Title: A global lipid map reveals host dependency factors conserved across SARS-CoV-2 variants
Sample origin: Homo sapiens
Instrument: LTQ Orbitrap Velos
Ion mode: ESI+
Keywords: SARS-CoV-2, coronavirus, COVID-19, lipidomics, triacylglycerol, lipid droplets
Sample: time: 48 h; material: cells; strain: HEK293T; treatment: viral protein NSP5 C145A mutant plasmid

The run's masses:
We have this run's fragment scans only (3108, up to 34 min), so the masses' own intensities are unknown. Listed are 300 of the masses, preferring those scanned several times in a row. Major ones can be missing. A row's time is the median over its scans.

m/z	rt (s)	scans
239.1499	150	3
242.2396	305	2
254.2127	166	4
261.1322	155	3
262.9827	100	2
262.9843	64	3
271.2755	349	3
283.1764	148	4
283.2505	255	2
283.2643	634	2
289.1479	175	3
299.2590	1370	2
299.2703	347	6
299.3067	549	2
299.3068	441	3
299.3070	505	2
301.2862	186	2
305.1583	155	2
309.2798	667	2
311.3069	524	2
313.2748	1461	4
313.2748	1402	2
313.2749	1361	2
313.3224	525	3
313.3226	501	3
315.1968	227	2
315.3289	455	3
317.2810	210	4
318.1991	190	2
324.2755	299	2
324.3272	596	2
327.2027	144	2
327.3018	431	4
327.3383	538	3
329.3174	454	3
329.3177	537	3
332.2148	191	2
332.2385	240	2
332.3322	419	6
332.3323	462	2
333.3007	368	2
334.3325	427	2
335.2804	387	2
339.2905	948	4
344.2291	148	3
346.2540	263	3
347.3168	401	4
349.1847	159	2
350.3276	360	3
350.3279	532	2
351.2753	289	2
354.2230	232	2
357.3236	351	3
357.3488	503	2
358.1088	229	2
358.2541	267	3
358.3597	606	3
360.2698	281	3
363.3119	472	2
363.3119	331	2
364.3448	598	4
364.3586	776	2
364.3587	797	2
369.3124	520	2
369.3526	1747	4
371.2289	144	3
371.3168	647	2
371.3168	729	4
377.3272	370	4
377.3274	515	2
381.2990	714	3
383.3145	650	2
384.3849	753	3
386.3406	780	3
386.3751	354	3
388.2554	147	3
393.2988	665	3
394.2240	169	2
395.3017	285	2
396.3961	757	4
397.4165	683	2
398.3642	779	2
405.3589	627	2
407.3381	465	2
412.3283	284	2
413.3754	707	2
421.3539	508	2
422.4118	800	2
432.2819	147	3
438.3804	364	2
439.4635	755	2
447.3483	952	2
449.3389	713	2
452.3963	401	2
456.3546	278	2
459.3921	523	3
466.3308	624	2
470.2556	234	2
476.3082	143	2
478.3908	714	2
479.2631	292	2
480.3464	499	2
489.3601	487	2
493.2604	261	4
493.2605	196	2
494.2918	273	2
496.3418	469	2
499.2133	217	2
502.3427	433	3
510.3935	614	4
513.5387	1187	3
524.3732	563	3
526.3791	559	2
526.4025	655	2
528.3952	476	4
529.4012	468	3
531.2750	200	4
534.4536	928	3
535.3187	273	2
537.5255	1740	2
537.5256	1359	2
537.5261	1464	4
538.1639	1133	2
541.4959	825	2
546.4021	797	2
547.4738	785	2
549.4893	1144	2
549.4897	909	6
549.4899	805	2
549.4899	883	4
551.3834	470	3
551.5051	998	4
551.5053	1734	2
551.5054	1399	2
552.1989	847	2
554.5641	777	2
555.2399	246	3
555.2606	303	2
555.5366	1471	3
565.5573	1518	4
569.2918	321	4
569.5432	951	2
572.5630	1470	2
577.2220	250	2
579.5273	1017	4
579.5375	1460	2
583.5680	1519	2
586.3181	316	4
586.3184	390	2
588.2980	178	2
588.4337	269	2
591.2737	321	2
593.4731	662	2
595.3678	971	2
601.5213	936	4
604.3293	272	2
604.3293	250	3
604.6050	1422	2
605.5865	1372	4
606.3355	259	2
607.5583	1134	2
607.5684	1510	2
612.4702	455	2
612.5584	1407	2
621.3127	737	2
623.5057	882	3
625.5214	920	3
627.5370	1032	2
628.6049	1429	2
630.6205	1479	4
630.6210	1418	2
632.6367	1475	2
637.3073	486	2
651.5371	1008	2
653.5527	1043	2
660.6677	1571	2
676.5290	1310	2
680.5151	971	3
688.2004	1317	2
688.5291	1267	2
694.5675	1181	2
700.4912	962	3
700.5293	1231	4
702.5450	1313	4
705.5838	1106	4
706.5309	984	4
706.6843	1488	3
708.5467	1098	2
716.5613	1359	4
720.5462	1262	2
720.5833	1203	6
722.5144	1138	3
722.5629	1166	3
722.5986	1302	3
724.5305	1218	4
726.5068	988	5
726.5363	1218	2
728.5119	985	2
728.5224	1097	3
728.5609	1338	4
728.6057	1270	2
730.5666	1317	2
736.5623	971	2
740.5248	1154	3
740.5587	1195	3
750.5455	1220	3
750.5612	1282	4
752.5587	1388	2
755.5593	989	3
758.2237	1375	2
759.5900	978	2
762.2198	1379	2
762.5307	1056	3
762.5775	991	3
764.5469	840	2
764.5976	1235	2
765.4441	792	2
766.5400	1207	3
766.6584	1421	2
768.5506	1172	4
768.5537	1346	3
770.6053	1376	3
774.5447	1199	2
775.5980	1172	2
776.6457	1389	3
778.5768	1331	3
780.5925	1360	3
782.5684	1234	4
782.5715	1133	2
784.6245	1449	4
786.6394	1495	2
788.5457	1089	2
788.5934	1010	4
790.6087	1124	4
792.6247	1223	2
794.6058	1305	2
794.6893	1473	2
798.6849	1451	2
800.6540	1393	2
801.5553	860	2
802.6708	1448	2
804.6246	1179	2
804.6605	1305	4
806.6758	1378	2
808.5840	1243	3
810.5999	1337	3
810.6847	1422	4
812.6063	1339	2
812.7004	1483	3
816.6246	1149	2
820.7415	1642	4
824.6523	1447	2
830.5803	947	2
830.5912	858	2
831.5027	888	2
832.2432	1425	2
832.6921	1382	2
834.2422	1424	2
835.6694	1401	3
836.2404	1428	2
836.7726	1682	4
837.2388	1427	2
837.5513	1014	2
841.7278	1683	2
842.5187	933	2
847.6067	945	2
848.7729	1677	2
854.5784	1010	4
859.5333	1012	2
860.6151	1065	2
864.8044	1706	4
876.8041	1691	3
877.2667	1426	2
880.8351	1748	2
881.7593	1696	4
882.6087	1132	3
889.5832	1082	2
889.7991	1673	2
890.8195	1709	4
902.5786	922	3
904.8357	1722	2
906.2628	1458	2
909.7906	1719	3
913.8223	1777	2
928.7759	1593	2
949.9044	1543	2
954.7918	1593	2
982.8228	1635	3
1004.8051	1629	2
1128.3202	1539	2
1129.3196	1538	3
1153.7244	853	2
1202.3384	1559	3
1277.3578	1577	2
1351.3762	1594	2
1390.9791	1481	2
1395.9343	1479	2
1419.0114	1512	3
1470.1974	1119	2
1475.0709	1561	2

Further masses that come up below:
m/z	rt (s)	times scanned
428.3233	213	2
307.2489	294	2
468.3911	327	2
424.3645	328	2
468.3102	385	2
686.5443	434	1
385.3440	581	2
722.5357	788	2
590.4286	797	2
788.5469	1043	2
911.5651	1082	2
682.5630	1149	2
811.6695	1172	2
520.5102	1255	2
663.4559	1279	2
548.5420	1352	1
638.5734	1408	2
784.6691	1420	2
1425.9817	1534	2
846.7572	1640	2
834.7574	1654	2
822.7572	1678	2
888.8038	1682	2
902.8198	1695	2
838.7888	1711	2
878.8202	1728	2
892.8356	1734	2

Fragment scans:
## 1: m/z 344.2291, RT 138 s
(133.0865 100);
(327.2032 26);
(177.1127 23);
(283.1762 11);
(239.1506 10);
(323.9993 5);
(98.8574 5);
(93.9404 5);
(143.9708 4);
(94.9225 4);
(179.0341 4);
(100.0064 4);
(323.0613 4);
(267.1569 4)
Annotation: Best structure, with high confidence: heptaethylene glycol, OCCOCCOCCOCCOCCOCCOCCO (C14H30O8, [M+NH4]+). Confidence 0.97. Likely class: Organooxygen compounds.
Chance of each structure for C14H30O8 [M+NH4]+: heptaethylene glycol, OCCOCCOCCOCCOCCOCCOCCO 97%; none of these 3%
Peak assignments: 133.0865: C6H13O3+ (*CCOCCOCCO); 177.1127: C8H17O4+ (*CCOCCOCCOCCO); 239.1506: C10H23O6+ (*OCCOCCOCCOCCOCCO); 283.1762: C12H27O7+ (*OCCOCCOCCOCCOCCOCCO); 327.2032: C14H31O8+ (NH3 lost)

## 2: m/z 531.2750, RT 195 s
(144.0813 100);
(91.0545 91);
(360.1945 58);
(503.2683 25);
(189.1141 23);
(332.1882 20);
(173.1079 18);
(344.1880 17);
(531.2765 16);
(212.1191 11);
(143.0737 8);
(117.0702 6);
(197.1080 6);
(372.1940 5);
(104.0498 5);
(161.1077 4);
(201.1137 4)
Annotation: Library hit: c1ccc(Cn2cc(CN(Cc3cn(Cc4ccccc4)nn3)Cc3cn(Cc4ccccc4)nn3)nn2)cc1; C30H30N10; [M+H]+. Isomers are not excluded.
Peak assignments: 91.0545: C7H7+ benzyl/tropylium; 104.0498: C7H6N+; 117.0702: C9H9+; 144.0813: C10H10N+; 161.1077: C10H13N2+; 173.1079: C11H13N2+; 189.1141: C10H13N4+; 197.1080: C13H13N2+; 201.1137: C11H13N4+; 212.1191: C13H14N3+; 332.1882: C20H22N5+; 344.1880: C21H22N5+; 360.1945: C20H22N7+ (*N(Cc1cn(Cc2ccccc2)nn1)Cc1cn(Cc2ccccc2)nn1); 372.1940: C21H22N7+ (*CN(Cc1cn(Cc2ccccc2)nn1)Cc1cn(Cc2ccccc2)nn1); 531.2765: precursor

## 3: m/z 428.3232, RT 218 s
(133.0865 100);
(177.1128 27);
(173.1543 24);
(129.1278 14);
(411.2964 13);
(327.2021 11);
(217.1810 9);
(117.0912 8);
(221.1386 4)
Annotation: Tentatively CCCCCCOCCOCCOCCOCCOCCOCCOCCO (C20H42O8, [M+NH4]+). Confidence 0.51.
Chance of each structure for C20H42O8 [M+NH4]+: CCCCCCOCCOCCOCCOCCOCCOCCOCCO 51%; CCC(C)CCOCCOCCOCCOCCOCCOCCOCCO 10%; CC(C)(C)CCOCCOCCOCCOCCOCCOCCOCCO 6%; CCCC(C)COCCOCCOCCOCCOCCOCCOCCO 3%; none of these 30%
Peak assignments: 117.0912: C6H13O2+; 129.1278: C8H17O+; 133.0865: C6H13O3+; 173.1543: C10H21O2+; 177.1128: C8H17O4+; 217.1810: C12H25O3+; 327.2021: C14H31O8+; 411.2964: C20H43O8+ (NH3 lost)

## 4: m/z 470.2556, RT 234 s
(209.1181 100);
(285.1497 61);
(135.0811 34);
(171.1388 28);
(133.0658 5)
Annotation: [M+NH4]+ of C27H32O6, probably CC(C)(c1ccc(OCC(O)CO)cc1)c1ccc(OCC(O)COc2ccccc2)cc1. Confidence 0.79. Likely class: Benzene and substituted derivatives.
Chance of each structure for C27H32O6 [M+NH4]+: CC(C)(c1ccc(OCC(O)CO)cc1)c1ccc(OCC(O)COc2ccccc2)cc1 79%; none of these 21%
Peak assignments: 133.0658: C9H9O+; 135.0811: C9H11O+; 171.1388: C10H19O2+; 209.1181: C12H17O3+ (*C(C)(C)c1ccc(OCC(O)CO)cc1); 285.1497: C18H21O3+

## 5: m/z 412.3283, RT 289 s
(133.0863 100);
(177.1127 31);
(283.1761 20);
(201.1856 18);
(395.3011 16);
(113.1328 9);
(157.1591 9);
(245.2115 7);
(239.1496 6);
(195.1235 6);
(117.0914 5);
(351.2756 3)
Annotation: Tentatively CCCCCCCCOCCOCCOCCOCCOCCOCCO (C20H42O7, [M+NH4]+). Confidence 0.54. Likely class: Organooxygen compounds.
Chance of each structure for C20H42O7 [M+NH4]+: CCCCCCCCOCCOCCOCCOCCOCCOCCO 54%; none of these 46%
Peak assignments: 113.1328: C8H17+; 117.0914: C6H13O2+; 133.0863: C6H13O3+; 157.1591: C10H21O+; 177.1127: C8H17O4+; 195.1235: C8H19O5+; 201.1856: C12H25O2+; 239.1496: C10H23O6+; 283.1761: C12H27O7+; 395.3011: C20H43O7+ (NH3 lost)

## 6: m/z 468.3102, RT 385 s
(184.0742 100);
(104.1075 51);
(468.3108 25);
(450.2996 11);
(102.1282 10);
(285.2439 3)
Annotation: [M+H]+ of LPC 14:0, C22H46NO7P (rule-based lipid annotation).
Peak assignments: 102.1282: C6H16N+; 104.1075: C5H14NO+; 184.0742: C5H15NO4P+; 450.2996: C22H45NO6P+ (H2O lost); 468.3108: precursor

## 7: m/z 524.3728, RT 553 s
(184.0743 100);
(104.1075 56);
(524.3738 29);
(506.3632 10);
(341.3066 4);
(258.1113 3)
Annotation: Lipid: LPC 18:0 (C26H54NO7P, [M+H]+). Branching and the place of the chain on the backbone are not determined.
Peak assignments: 104.1075: C5H14NO+; 184.0743: C5H15NO4P+; 506.3632: C26H53NO6P+ (H2O lost); 524.3738: precursor

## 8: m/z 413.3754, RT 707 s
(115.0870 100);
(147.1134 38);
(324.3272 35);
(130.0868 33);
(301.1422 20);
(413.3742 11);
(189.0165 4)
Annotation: Likely Ornithine-C19:0, CCCCCCCCCCCCCCCCCCC(=O)NC(CCCN)C(=O)O or a close isomer (C24H48N2O3, [M+H]+). Confidence 0.78. Likely class: Carboxylic acids and derivatives.
Peak assignments: 115.0870: C5H11N2O+; 130.0868: C6H12NO2+; 147.1134: C6H15N2O2+; 324.3272: C21H42NO+ (C3H7NO2 lost); 413.3742: precursor

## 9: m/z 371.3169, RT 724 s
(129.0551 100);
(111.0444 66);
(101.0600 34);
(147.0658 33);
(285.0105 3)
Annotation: [M+H]+ of C22H42O4, probably Di(2-ethylhexyl) adipate, CCCCC(CC)COC(=O)CCCCC(=O)OCC(CC)CCCC. Confidence 0.76. Likely class: Fatty Acyls.
Chance of each structure for C22H42O4 [M+H]+: Di(2-ethylhexyl) adipate, CCCCC(CC)COC(=O)CCCCC(=O)OCC(CC)CCCC 76%; Dioctyl adipate, CCCCCCCCOC(=O)CCCCC(=O)OCCCCCCCC 7%; none of these 17%
Peak assignments: 101.0600: C5H9O2+; 111.0444: C6H7O2+; 129.0551: C6H9O3+; 147.0658: C6H11O4+

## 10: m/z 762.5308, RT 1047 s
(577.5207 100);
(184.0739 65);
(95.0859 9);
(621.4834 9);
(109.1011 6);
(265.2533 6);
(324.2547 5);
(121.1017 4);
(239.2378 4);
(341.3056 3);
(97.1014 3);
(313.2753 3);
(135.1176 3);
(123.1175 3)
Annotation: PS 34:1, C40H76NO10P, [M+H]+; phosphatidylserine by its class-specific fragments.
Peak assignments: 95.0859: C7H11+; 109.1011: C8H13+; 121.1017: C9H13+; 265.2533: C18H33O+; 324.2547: C19H34NO3+; 577.5207: C37H69O4+

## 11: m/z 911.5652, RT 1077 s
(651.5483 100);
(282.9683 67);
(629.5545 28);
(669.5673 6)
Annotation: Tentatively the lipid PI 38:3 (C47H85O13P, [M+Na]+). This scan alone may not settle the call. Confidence 0.69.
Peak assignments: 629.5545: C41H73O4+

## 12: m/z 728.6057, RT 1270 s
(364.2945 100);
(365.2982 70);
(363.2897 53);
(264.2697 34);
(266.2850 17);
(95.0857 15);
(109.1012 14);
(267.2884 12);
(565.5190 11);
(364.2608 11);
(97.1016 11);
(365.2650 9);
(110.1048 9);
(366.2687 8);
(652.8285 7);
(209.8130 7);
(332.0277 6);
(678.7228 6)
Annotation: hexosylceramide; HexCer 18:1;O2/18:0; C42H81NO8; [M+H]+. Double-bond positions are not determined.
Peak assignments: 95.0857: C7H11+; 97.1016: C7H13+; 109.1012: C8H13+; 264.2697: C18H34N+; 266.2850: C18H36N+

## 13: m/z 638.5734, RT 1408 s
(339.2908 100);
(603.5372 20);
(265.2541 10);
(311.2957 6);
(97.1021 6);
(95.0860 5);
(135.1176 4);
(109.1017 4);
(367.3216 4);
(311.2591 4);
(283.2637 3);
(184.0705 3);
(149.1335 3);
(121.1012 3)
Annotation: Lipid: DG 18:1_18:1 (C39H72O5, [M+NH4]+). Double-bond positions are not determined.
Peak assignments: 95.0860: C7H11+; 97.1021: C7H13+; 109.1017: C8H13+; 135.1176: C10H15+; 265.2541: C18H33O+; 311.2957: C20H39O2+; 339.2908: C21H39O3+; 603.5372: C39H71O4+ (H2O + NH3 lost)

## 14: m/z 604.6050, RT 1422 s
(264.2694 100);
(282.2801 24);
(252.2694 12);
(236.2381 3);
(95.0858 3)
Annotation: [M+H-H2O]+ of Cer 18:1;O2/22:0, C40H79NO3 (rule-based lipid annotation).
Peak assignments: 252.2694: C17H34N+; 264.2694: C18H34N+; 282.2801: C18H36NO+

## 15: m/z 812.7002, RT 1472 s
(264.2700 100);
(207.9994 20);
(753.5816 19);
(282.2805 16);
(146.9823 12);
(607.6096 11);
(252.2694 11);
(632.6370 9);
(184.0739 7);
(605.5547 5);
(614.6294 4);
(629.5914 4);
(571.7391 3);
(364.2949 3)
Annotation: Fragments are those of a hexosylceramide. Mass fits HexCer 18:1;O2/24:0, C48H93NO8, as [M+H]+.
Peak assignments: 252.2694: C17H34N+; 264.2700: C18H34N+; 282.2805: C18H36NO+; 632.6370: C42H82NO2+

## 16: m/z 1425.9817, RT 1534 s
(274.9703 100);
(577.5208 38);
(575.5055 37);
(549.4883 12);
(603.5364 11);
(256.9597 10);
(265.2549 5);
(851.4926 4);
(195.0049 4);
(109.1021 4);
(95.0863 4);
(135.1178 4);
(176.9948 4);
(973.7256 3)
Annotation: Tentatively the lipid CL 68:3 (C77H144O17P2, [M+Na]+). Confidence 0.56.
Peak assignments: 256.9597: C3H8NaO8P2+; 274.9703: C3H10NaO9P2+

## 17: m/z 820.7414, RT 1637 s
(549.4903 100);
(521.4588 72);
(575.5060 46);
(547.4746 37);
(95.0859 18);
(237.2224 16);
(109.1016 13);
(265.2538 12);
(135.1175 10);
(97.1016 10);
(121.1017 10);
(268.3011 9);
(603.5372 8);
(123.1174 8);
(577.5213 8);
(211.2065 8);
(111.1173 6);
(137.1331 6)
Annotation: [M+NH4]+ of TG 48:2, C51H94O6 (rule-based lipid annotation).
Peak assignments: 95.0859: C7H11+; 97.1016: C7H13+; 109.1016: C8H13+; 111.1173: C8H15+; 121.1017: C9H13+; 123.1174: C9H15+; 135.1175: C10H15+; 137.1331: C10H17+; 211.2065: C14H27O+; 237.2224: C16H29O+; 265.2538: C18H33O+; 268.3011: C18H38N+; 521.4588: C33H61O4+; 547.4746: C35H63O4+; 549.4903: C35H65O4+; 575.5060: C37H67O4+; 577.5213: C37H69O4+; 603.5372: C39H71O4+

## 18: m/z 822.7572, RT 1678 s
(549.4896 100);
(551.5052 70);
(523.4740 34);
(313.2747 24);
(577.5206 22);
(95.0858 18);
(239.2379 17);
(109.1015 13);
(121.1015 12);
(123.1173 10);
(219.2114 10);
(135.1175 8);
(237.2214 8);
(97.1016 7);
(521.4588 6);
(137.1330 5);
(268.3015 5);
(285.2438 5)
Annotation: Lipid: TG 48:1 (C51H96O6, [M+NH4]+). Only the total of carbons and double bonds is known.
Peak assignments: 95.0858: C7H11+; 97.1016: C7H13+; 109.1015: C8H13+; 121.1015: C9H13+; 123.1173: C9H15+; 135.1175: C10H15+; 137.1330: C10H17+; 219.2114: C16H27+; 237.2214: C16H29O+; 239.2379: C16H31O+; 268.3015: C18H38N+; 285.2438: C17H33O3+; 313.2747: C19H37O3+; 521.4588: C33H61O4+; 523.4740: C33H63O4+; 549.4896: C35H65O4+; 551.5052: C35H67O4+; 577.5206: C37H69O4+

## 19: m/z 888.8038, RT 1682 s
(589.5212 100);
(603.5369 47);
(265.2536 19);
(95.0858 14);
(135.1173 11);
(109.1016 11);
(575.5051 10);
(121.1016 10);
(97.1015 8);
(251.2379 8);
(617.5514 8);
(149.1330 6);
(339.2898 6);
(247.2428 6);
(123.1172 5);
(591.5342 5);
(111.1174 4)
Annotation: Lipid: TG 53:3 (C56H102O6, [M+NH4]+). Only the total of carbons and double bonds is known.
Peak assignments: 95.0858: C7H11+; 97.1015: C7H13+; 109.1016: C8H13+; 111.1174: C8H15+; 121.1016: C9H13+; 123.1172: C9H15+; 135.1173: C10H15+; 149.1330: C11H17+; 247.2428: C18H31+; 251.2379: C17H31O+; 265.2536: C18H33O+; 339.2898: C21H39O3+; 575.5051: C37H67O4+; 589.5212: C38H69O4+; 603.5369: C39H71O4+; 617.5514: C40H73O4+

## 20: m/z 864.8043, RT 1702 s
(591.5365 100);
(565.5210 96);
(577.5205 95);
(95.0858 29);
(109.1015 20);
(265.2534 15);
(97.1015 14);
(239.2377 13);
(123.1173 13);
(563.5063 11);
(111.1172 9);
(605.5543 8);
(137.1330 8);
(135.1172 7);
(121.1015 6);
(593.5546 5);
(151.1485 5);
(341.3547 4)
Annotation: Lipid: TG 51:1 (C54H102O6, [M+NH4]+). Sum composition; the individual chains are not resolved.
Peak assignments: 95.0858: C7H11+; 97.1015: C7H13+; 109.1015: C8H13+; 111.1172: C8H15+; 121.1015: C9H13+; 123.1173: C9H15+; 135.1172: C10H15+; 137.1330: C10H17+; 151.1485: C11H19+; 239.2377: C16H31O+; 265.2534: C18H33O+; 563.5063: C36H67O4+; 565.5210: C36H69O4+; 577.5205: C37H69O4+; 591.5365: C38H71O4+; 605.5543: C39H73O4+

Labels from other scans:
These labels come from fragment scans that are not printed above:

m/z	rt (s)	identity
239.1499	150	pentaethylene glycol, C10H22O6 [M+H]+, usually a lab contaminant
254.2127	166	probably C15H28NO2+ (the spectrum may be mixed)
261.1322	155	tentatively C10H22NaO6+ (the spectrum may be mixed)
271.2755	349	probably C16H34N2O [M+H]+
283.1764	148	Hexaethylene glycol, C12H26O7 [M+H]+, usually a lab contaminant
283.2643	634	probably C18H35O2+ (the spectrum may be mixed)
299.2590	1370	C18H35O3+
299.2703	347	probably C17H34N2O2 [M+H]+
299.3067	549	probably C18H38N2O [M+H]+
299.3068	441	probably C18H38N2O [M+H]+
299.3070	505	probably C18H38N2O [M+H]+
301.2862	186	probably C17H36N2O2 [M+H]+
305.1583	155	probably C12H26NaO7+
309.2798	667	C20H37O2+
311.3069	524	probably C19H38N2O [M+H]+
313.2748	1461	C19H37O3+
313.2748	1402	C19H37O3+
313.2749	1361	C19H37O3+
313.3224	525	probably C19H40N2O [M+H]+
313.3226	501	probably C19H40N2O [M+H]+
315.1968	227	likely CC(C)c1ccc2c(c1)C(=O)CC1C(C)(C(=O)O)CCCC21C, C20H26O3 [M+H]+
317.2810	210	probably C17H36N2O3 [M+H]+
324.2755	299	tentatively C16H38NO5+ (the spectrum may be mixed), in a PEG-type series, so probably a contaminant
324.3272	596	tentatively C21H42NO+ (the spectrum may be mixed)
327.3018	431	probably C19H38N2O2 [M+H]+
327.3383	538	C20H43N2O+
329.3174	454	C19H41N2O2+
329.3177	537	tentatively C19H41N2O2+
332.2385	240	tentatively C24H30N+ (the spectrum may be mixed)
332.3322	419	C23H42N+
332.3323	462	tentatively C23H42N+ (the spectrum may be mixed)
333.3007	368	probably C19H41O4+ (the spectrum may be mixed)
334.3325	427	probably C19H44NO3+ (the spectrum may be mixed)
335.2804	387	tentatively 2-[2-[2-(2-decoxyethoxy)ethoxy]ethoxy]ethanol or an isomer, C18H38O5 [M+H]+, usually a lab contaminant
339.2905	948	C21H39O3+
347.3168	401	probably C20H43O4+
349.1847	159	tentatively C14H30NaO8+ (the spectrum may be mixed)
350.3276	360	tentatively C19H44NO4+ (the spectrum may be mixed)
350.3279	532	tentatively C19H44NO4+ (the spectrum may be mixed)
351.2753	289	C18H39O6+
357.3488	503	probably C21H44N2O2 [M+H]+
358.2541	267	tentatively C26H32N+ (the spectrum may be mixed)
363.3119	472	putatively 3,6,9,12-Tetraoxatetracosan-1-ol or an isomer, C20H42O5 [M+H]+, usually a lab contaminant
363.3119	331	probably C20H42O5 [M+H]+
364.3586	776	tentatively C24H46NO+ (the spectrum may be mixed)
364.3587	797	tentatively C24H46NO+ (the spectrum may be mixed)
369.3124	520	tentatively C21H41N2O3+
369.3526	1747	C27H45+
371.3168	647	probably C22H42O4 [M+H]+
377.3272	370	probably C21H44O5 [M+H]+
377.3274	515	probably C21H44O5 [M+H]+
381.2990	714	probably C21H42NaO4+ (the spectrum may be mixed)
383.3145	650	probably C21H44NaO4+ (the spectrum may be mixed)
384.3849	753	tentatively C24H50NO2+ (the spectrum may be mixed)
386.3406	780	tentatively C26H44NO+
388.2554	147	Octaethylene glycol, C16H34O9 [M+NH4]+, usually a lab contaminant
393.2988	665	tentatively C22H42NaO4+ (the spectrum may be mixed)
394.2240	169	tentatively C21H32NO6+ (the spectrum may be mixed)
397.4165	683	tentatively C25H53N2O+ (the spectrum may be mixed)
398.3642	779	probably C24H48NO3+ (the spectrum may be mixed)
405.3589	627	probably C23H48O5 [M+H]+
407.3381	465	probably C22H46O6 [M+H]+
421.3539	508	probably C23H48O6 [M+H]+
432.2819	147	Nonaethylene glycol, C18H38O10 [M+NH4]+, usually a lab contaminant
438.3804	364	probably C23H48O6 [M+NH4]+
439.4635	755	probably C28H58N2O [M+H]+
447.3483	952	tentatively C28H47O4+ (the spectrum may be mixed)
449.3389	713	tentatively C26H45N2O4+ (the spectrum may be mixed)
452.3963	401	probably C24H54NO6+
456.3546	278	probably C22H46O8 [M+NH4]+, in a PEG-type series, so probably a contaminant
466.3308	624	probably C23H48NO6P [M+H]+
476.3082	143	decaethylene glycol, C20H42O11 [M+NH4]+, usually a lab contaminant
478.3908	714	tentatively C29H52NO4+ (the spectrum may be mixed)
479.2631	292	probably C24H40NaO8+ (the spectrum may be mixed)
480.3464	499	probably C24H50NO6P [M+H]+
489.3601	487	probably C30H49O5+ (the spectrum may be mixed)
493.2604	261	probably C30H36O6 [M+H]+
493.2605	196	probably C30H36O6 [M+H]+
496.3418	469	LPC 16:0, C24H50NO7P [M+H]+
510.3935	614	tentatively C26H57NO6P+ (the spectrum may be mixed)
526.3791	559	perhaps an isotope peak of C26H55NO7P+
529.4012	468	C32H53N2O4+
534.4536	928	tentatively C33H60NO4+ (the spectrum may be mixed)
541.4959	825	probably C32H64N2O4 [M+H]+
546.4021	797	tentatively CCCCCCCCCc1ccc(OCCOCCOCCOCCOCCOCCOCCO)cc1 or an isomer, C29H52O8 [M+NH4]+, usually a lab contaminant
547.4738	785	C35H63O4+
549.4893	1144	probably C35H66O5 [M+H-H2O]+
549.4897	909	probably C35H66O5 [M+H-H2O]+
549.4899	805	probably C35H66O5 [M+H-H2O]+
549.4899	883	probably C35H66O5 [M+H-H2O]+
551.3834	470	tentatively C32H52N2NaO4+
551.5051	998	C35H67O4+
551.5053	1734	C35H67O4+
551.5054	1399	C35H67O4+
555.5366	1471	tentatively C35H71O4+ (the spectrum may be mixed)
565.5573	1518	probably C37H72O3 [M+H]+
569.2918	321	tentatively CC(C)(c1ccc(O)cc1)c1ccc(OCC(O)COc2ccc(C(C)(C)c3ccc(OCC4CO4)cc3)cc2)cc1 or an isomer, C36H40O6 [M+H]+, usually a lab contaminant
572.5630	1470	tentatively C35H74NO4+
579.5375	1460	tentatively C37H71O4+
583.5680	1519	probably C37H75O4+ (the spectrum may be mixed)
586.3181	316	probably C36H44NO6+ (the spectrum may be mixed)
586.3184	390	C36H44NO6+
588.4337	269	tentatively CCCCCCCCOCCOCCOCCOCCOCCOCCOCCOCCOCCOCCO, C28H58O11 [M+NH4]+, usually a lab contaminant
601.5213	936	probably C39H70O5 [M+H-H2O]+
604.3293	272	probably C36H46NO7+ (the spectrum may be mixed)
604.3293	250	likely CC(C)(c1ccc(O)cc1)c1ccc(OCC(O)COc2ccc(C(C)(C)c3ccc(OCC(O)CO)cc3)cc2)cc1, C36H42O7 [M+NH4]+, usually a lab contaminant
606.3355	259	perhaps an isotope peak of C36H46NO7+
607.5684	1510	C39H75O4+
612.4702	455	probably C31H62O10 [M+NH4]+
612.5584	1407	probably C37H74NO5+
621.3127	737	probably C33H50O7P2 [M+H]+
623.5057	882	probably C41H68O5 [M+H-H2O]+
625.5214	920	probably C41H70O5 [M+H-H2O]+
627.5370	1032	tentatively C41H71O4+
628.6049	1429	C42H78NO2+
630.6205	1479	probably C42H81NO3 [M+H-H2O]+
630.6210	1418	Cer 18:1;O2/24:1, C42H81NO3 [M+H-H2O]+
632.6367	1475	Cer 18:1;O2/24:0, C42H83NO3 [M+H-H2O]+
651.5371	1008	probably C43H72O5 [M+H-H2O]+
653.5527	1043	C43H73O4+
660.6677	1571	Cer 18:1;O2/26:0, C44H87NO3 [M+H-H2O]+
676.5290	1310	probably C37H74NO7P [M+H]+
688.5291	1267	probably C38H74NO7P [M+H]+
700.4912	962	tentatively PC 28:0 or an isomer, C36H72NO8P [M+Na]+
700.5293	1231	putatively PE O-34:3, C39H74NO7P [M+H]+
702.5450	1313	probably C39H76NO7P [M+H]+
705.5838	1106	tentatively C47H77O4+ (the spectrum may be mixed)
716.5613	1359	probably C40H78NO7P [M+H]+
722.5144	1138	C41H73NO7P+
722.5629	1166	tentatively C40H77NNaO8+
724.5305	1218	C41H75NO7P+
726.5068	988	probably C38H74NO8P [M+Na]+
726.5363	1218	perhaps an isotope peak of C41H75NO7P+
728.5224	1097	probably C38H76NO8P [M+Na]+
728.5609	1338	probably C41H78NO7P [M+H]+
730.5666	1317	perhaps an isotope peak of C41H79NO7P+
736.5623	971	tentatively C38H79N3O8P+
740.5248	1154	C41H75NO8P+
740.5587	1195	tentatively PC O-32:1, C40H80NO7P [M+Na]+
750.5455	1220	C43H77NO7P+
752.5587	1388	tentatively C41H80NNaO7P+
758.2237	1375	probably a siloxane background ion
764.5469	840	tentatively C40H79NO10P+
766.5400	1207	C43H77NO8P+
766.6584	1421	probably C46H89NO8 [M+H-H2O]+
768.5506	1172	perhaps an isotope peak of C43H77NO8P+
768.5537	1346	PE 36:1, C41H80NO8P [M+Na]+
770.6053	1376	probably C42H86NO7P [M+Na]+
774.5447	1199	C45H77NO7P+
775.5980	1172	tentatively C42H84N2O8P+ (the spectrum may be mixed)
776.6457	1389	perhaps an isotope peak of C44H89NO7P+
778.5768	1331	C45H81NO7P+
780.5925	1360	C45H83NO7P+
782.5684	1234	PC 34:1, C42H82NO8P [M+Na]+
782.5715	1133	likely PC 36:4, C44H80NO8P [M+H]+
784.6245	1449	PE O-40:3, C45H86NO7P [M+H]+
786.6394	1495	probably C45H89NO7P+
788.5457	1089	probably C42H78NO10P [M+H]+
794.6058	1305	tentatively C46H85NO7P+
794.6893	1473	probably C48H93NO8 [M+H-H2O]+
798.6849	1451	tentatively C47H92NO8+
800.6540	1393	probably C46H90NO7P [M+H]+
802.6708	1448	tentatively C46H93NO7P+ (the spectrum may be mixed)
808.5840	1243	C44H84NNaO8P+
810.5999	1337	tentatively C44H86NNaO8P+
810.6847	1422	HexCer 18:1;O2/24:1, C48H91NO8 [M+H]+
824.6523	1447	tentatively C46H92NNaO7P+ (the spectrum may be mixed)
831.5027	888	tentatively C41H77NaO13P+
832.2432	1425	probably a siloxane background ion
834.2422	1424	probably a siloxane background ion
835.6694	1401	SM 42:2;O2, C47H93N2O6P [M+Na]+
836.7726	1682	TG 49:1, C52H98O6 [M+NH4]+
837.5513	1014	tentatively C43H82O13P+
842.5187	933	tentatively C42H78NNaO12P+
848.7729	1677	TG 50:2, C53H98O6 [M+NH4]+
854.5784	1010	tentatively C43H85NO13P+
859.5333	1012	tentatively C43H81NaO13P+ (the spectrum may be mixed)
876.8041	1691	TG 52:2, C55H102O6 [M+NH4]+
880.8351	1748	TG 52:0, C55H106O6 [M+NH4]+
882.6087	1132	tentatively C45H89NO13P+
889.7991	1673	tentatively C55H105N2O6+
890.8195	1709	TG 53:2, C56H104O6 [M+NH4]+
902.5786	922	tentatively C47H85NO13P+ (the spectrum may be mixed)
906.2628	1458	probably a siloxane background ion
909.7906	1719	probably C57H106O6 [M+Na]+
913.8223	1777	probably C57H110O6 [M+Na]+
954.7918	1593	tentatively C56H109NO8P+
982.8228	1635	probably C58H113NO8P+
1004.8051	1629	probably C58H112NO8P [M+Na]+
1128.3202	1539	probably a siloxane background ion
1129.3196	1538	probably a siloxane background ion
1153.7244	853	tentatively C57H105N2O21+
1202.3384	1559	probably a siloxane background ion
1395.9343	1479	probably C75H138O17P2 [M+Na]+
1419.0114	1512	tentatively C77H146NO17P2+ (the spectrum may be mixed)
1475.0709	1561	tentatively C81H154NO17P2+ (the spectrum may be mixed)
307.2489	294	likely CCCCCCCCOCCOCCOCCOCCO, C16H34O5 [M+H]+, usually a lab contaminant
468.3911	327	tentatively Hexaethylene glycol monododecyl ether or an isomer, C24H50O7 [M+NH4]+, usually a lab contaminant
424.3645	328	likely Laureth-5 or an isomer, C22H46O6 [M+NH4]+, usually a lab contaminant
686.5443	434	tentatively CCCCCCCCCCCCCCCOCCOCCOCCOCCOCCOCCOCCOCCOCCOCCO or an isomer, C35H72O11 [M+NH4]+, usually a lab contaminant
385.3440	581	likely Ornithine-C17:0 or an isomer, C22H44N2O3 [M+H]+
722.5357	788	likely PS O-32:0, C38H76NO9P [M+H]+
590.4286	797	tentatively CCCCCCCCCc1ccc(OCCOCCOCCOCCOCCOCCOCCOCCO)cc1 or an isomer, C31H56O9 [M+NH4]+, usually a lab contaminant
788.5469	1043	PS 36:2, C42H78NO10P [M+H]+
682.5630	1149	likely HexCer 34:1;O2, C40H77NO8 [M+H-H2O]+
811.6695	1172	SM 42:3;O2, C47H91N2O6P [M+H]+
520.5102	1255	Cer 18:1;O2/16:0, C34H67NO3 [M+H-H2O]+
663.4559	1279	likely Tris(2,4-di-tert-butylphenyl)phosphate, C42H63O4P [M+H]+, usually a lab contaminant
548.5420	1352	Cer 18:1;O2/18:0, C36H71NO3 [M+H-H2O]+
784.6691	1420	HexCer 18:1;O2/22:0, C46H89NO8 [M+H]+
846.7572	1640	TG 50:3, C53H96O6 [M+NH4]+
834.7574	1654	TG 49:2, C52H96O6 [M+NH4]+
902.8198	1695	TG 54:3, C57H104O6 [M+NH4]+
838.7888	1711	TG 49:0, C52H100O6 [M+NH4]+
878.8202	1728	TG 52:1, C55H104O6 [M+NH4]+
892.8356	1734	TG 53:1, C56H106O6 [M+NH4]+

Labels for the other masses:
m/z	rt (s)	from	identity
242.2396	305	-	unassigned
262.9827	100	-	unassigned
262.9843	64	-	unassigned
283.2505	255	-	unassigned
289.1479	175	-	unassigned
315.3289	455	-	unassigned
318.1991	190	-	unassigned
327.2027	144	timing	probably [M+H]+ of the molecule that gives 344.2291 (heptaethylene glycol), usually a lab contaminant
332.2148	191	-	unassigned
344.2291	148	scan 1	heptaethylene glycol, C14H30O8 [M+NH4]+, usually a lab contaminant
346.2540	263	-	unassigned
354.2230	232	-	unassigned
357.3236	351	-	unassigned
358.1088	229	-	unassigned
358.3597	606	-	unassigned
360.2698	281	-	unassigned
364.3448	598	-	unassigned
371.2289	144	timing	probably [M+H]+ of the molecule that gives 388.2554 (Octaethylene glycol), usually a lab contaminant
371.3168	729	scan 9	likely Di(2-ethylhexyl) adipate, C22H42O4 [M+H]+, usually a lab contaminant
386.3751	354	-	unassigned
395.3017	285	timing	probably [M+H]+ of the molecule that gives 412.3283 (tentatively CCCCCCCCOCCOCCOCCOCCOCCOCCO), usually a lab contaminant
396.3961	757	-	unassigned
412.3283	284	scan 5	tentatively CCCCCCCCOCCOCCOCCOCCOCCOCCO, C20H42O7 [M+NH4]+, usually a lab contaminant
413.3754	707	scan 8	likely Ornithine-C19:0 or an isomer, C24H48N2O3 [M+H]+
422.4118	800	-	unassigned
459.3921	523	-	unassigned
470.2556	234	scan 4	likely CC(C)(c1ccc(OCC(O)CO)cc1)c1ccc(OCC(O)COc2ccccc2)cc1, C27H32O6 [M+NH4]+
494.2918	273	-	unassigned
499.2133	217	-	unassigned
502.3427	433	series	probably an ethoxylated polymer, one of a series 44.026 Da apart in neutral mass
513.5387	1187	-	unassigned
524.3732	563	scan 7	LPC 18:0, C26H54NO7P [M+H]+
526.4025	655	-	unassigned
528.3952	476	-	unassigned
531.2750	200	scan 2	putatively c1ccc(Cn2cc(CN(Cc3cn(Cc4ccccc4)nn3)Cc3cn(Cc4ccccc4)nn3)nn2)cc1, C30H30N10 [M+H]+, usually a lab contaminant
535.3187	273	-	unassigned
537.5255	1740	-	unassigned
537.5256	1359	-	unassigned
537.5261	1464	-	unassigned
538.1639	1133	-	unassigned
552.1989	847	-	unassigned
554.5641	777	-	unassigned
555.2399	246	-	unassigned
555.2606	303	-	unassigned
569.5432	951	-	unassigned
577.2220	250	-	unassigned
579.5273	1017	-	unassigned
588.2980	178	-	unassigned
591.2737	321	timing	probably [M+Na]+ of the molecule that gives 569.2918 (C36H40O6), usually a lab contaminant
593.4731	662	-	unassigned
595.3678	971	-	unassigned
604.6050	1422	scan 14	Cer 18:1;O2/22:0, C40H79NO3 [M+H-H2O]+
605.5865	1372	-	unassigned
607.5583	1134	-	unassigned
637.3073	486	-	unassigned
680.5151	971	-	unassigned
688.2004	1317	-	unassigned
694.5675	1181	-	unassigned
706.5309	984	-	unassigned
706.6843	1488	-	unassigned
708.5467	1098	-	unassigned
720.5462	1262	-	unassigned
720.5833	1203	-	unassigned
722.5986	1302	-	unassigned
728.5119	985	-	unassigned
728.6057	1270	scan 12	HexCer 18:1;O2/18:0, C42H81NO8 [M+H]+
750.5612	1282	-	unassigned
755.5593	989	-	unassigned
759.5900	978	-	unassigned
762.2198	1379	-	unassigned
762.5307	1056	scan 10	PS 34:1, C40H76NO10P [M+H]+
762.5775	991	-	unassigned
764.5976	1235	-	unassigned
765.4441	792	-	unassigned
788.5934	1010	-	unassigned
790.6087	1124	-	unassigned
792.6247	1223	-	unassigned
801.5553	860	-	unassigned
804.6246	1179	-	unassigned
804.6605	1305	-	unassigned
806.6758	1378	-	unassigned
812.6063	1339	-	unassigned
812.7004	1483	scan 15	HexCer 18:1;O2/24:0, C48H93NO8 [M+H]+
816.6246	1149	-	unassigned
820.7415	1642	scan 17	TG 48:2, C51H94O6 [M+NH4]+
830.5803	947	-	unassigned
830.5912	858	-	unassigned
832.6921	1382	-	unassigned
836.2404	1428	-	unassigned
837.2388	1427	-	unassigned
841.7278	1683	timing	probably [M+Na]+ of the molecule that gives 836.7726 (TG 49:1)
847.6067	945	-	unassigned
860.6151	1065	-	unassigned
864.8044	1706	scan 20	TG 51:1, C54H102O6 [M+NH4]+
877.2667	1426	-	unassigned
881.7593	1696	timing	probably [M+Na]+ of the molecule that gives 876.8041 (TG 52:2)
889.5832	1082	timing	probably [M+H]+ of the molecule that gives 911.5651 (tentatively PI 38:3)
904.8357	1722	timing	probably [M+NH4]+ of the molecule that gives 909.7906 (C57H106O6)
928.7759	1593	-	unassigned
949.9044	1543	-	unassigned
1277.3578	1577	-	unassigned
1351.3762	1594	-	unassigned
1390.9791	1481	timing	probably [M+NH4]+ of the molecule that gives 1395.9343 (C75H138O17P2)
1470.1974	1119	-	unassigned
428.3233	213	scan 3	tentatively CCCCCCOCCOCCOCCOCCOCCOCCOCCO, C20H42O8 [M+NH4]+, usually a lab contaminant
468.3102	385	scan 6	LPC 14:0, C22H46NO7P [M+H]+
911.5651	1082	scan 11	tentatively PI 38:3, C47H85O13P [M+Na]+
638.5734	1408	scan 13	DG 18:1_18:1, C39H72O5 [M+NH4]+
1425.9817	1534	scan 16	tentatively CL 68:3, C77H144O17P2 [M+Na]+
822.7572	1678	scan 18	TG 48:1, C51H96O6 [M+NH4]+
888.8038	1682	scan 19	TG 53:3, C56H102O6 [M+NH4]+

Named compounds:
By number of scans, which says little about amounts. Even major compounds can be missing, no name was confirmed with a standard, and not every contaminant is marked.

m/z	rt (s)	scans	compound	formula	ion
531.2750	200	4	putatively c1ccc(Cn2cc(CN(Cc3cn(Cc4ccccc4)nn3)Cc3cn(Cc4ccccc4)nn3)nn2)cc1, usually a lab contaminant	C30H30N10	[M+H]+
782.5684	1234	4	PC 34:1	C42H82NO8P	[M+Na]+
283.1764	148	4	Hexaethylene glycol, usually a lab contaminant	C12H26O7	[M+H]+
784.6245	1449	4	PE O-40:3	C45H86NO7P	[M+H]+
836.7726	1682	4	TG 49:1	C52H98O6	[M+NH4]+
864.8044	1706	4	TG 51:1	C54H102O6	[M+NH4]+
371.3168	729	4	likely Di(2-ethylhexyl) adipate, usually a lab contaminant	C22H42O4	[M+H]+
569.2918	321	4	tentatively CC(C)(c1ccc(O)cc1)c1ccc(OCC(O)COc2ccc(C(C)(C)c3ccc(OCC4CO4)cc3)cc2)cc1 or an isomer, usually a lab contaminant	C36H40O6	[M+H]+
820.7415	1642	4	TG 48:2	C51H94O6	[M+NH4]+
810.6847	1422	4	HexCer 18:1;O2/24:1	C48H91NO8	[M+H]+
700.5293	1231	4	putatively PE O-34:3	C39H74NO7P	[M+H]+
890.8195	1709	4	TG 53:2	C56H104O6	[M+NH4]+
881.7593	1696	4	TG 52:2	C55H102O6	probably [M+Na]+
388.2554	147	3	Octaethylene glycol, usually a lab contaminant	C16H34O9	[M+NH4]+
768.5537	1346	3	PE 36:1	C41H80NO8P	[M+Na]+
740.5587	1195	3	tentatively PC O-32:1	C40H80NO7P	[M+Na]+
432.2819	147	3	Nonaethylene glycol, usually a lab contaminant	C18H38O10	[M+NH4]+
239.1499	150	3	pentaethylene glycol, usually a lab contaminant	C10H22O6	[M+H]+
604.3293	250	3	likely CC(C)(c1ccc(O)cc1)c1ccc(OCC(O)COc2ccc(C(C)(C)c3ccc(OCC(O)CO)cc3)cc2)cc1, usually a lab contaminant	C36H42O7	[M+NH4]+
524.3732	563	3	LPC 18:0	C26H54NO7P	[M+H]+
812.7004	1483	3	HexCer 18:1;O2/24:0	C48H93NO8	[M+H]+
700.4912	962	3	tentatively PC 28:0 or an isomer	C36H72NO8P	[M+Na]+
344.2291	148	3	heptaethylene glycol, usually a lab contaminant	C14H30O8	[M+NH4]+
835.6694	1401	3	SM 42:2;O2	C47H93N2O6P	[M+Na]+
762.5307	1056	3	PS 34:1	C40H76NO10P	[M+H]+
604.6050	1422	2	Cer 18:1;O2/22:0	C40H79NO3	[M+H-H2O]+
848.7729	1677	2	TG 50:2	C53H98O6	[M+NH4]+
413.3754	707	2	likely Ornithine-C19:0 or an isomer	C24H48N2O3	[M+H]+
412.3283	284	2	tentatively CCCCCCCCOCCOCCOCCOCCOCCOCCO, usually a lab contaminant	C20H42O7	[M+NH4]+
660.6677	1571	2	Cer 18:1;O2/26:0	C44H87NO3	[M+H-H2O]+
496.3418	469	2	LPC 16:0	C24H50NO7P	[M+H]+
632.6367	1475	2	Cer 18:1;O2/24:0	C42H83NO3	[M+H-H2O]+
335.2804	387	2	tentatively 2-[2-[2-(2-decoxyethoxy)ethoxy]ethoxy]ethanol or an isomer, usually a lab contaminant	C18H38O5	[M+H]+
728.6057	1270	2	HexCer 18:1;O2/18:0	C42H81NO8	[M+H]+
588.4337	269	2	tentatively CCCCCCCCOCCOCCOCCOCCOCCOCCOCCOCCOCCOCCO, usually a lab contaminant	C28H58O11	[M+NH4]+
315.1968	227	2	likely CC(C)c1ccc2c(c1)C(=O)CC1C(C)(C(=O)O)CCCC21C	C20H26O3	[M+H]+
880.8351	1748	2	TG 52:0	C55H106O6	[M+NH4]+
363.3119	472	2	putatively 3,6,9,12-Tetraoxatetracosan-1-ol or an isomer, usually a lab contaminant	C20H42O5	[M+H]+
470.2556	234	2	likely CC(C)(c1ccc(OCC(O)CO)cc1)c1ccc(OCC(O)COc2ccccc2)cc1	C27H32O6	[M+NH4]+
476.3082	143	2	decaethylene glycol, usually a lab contaminant	C20H42O11	[M+NH4]+
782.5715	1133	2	likely PC 36:4	C44H80NO8P	[M+H]+
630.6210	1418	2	Cer 18:1;O2/24:1	C42H81NO3	[M+H-H2O]+
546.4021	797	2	tentatively CCCCCCCCCc1ccc(OCCOCCOCCOCCOCCOCCOCCO)cc1 or an isomer, usually a lab contaminant	C29H52O8	[M+NH4]+
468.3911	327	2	tentatively Hexaethylene glycol monododecyl ether or an isomer, usually a lab contaminant	C24H50O7	[M+NH4]+
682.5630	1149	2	likely HexCer 34:1;O2	C40H77NO8	[M+H-H2O]+
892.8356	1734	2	TG 53:1	C56H106O6	[M+NH4]+
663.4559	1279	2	likely Tris(2,4-di-tert-butylphenyl)phosphate, usually a lab contaminant	C42H63O4P	[M+H]+
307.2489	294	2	likely CCCCCCCCOCCOCCOCCOCCO, usually a lab contaminant	C16H34O5	[M+H]+
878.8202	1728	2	TG 52:1	C55H104O6	[M+NH4]+
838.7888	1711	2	TG 49:0	C52H100O6	[M+NH4]+
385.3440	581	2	likely Ornithine-C17:0 or an isomer	C22H44N2O3	[M+H]+
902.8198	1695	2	TG 54:3	C57H104O6	[M+NH4]+
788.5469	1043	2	PS 36:2	C42H78NO10P	[M+H]+
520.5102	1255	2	Cer 18:1;O2/16:0	C34H67NO3	[M+H-H2O]+
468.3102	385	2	LPC 14:0	C22H46NO7P	[M+H]+
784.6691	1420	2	HexCer 18:1;O2/22:0	C46H89NO8	[M+H]+
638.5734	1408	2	DG 18:1_18:1	C39H72O5	[M+NH4]+
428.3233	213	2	tentatively CCCCCCOCCOCCOCCOCCOCCOCCOCCO, usually a lab contaminant	C20H42O8	[M+NH4]+
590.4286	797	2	tentatively CCCCCCCCCc1ccc(OCCOCCOCCOCCOCCOCCOCCOCCO)cc1 or an isomer, usually a lab contaminant	C31H56O9	[M+NH4]+
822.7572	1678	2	TG 48:1	C51H96O6	[M+NH4]+
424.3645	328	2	likely Laureth-5 or an isomer, usually a lab contaminant	C22H46O6	[M+NH4]+
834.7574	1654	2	TG 49:2	C52H96O6	[M+NH4]+
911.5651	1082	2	tentatively PI 38:3	C47H85O13P	[M+Na]+
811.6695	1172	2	SM 42:3;O2	C47H91N2O6P	[M+H]+
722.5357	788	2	likely PS O-32:0	C38H76NO9P	[M+H]+
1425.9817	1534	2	tentatively CL 68:3	C77H144O17P2	[M+Na]+
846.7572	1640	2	TG 50:3	C53H96O6	[M+NH4]+
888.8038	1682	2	TG 53:3	C56H102O6	[M+NH4]+
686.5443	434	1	tentatively CCCCCCCCCCCCCCCOCCOCCOCCOCCOCCOCCOCCOCCOCCOCCO or an isomer, usually a lab contaminant	C35H72O11	[M+NH4]+
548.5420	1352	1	Cer 18:1;O2/18:0	C36H71NO3	[M+H-H2O]+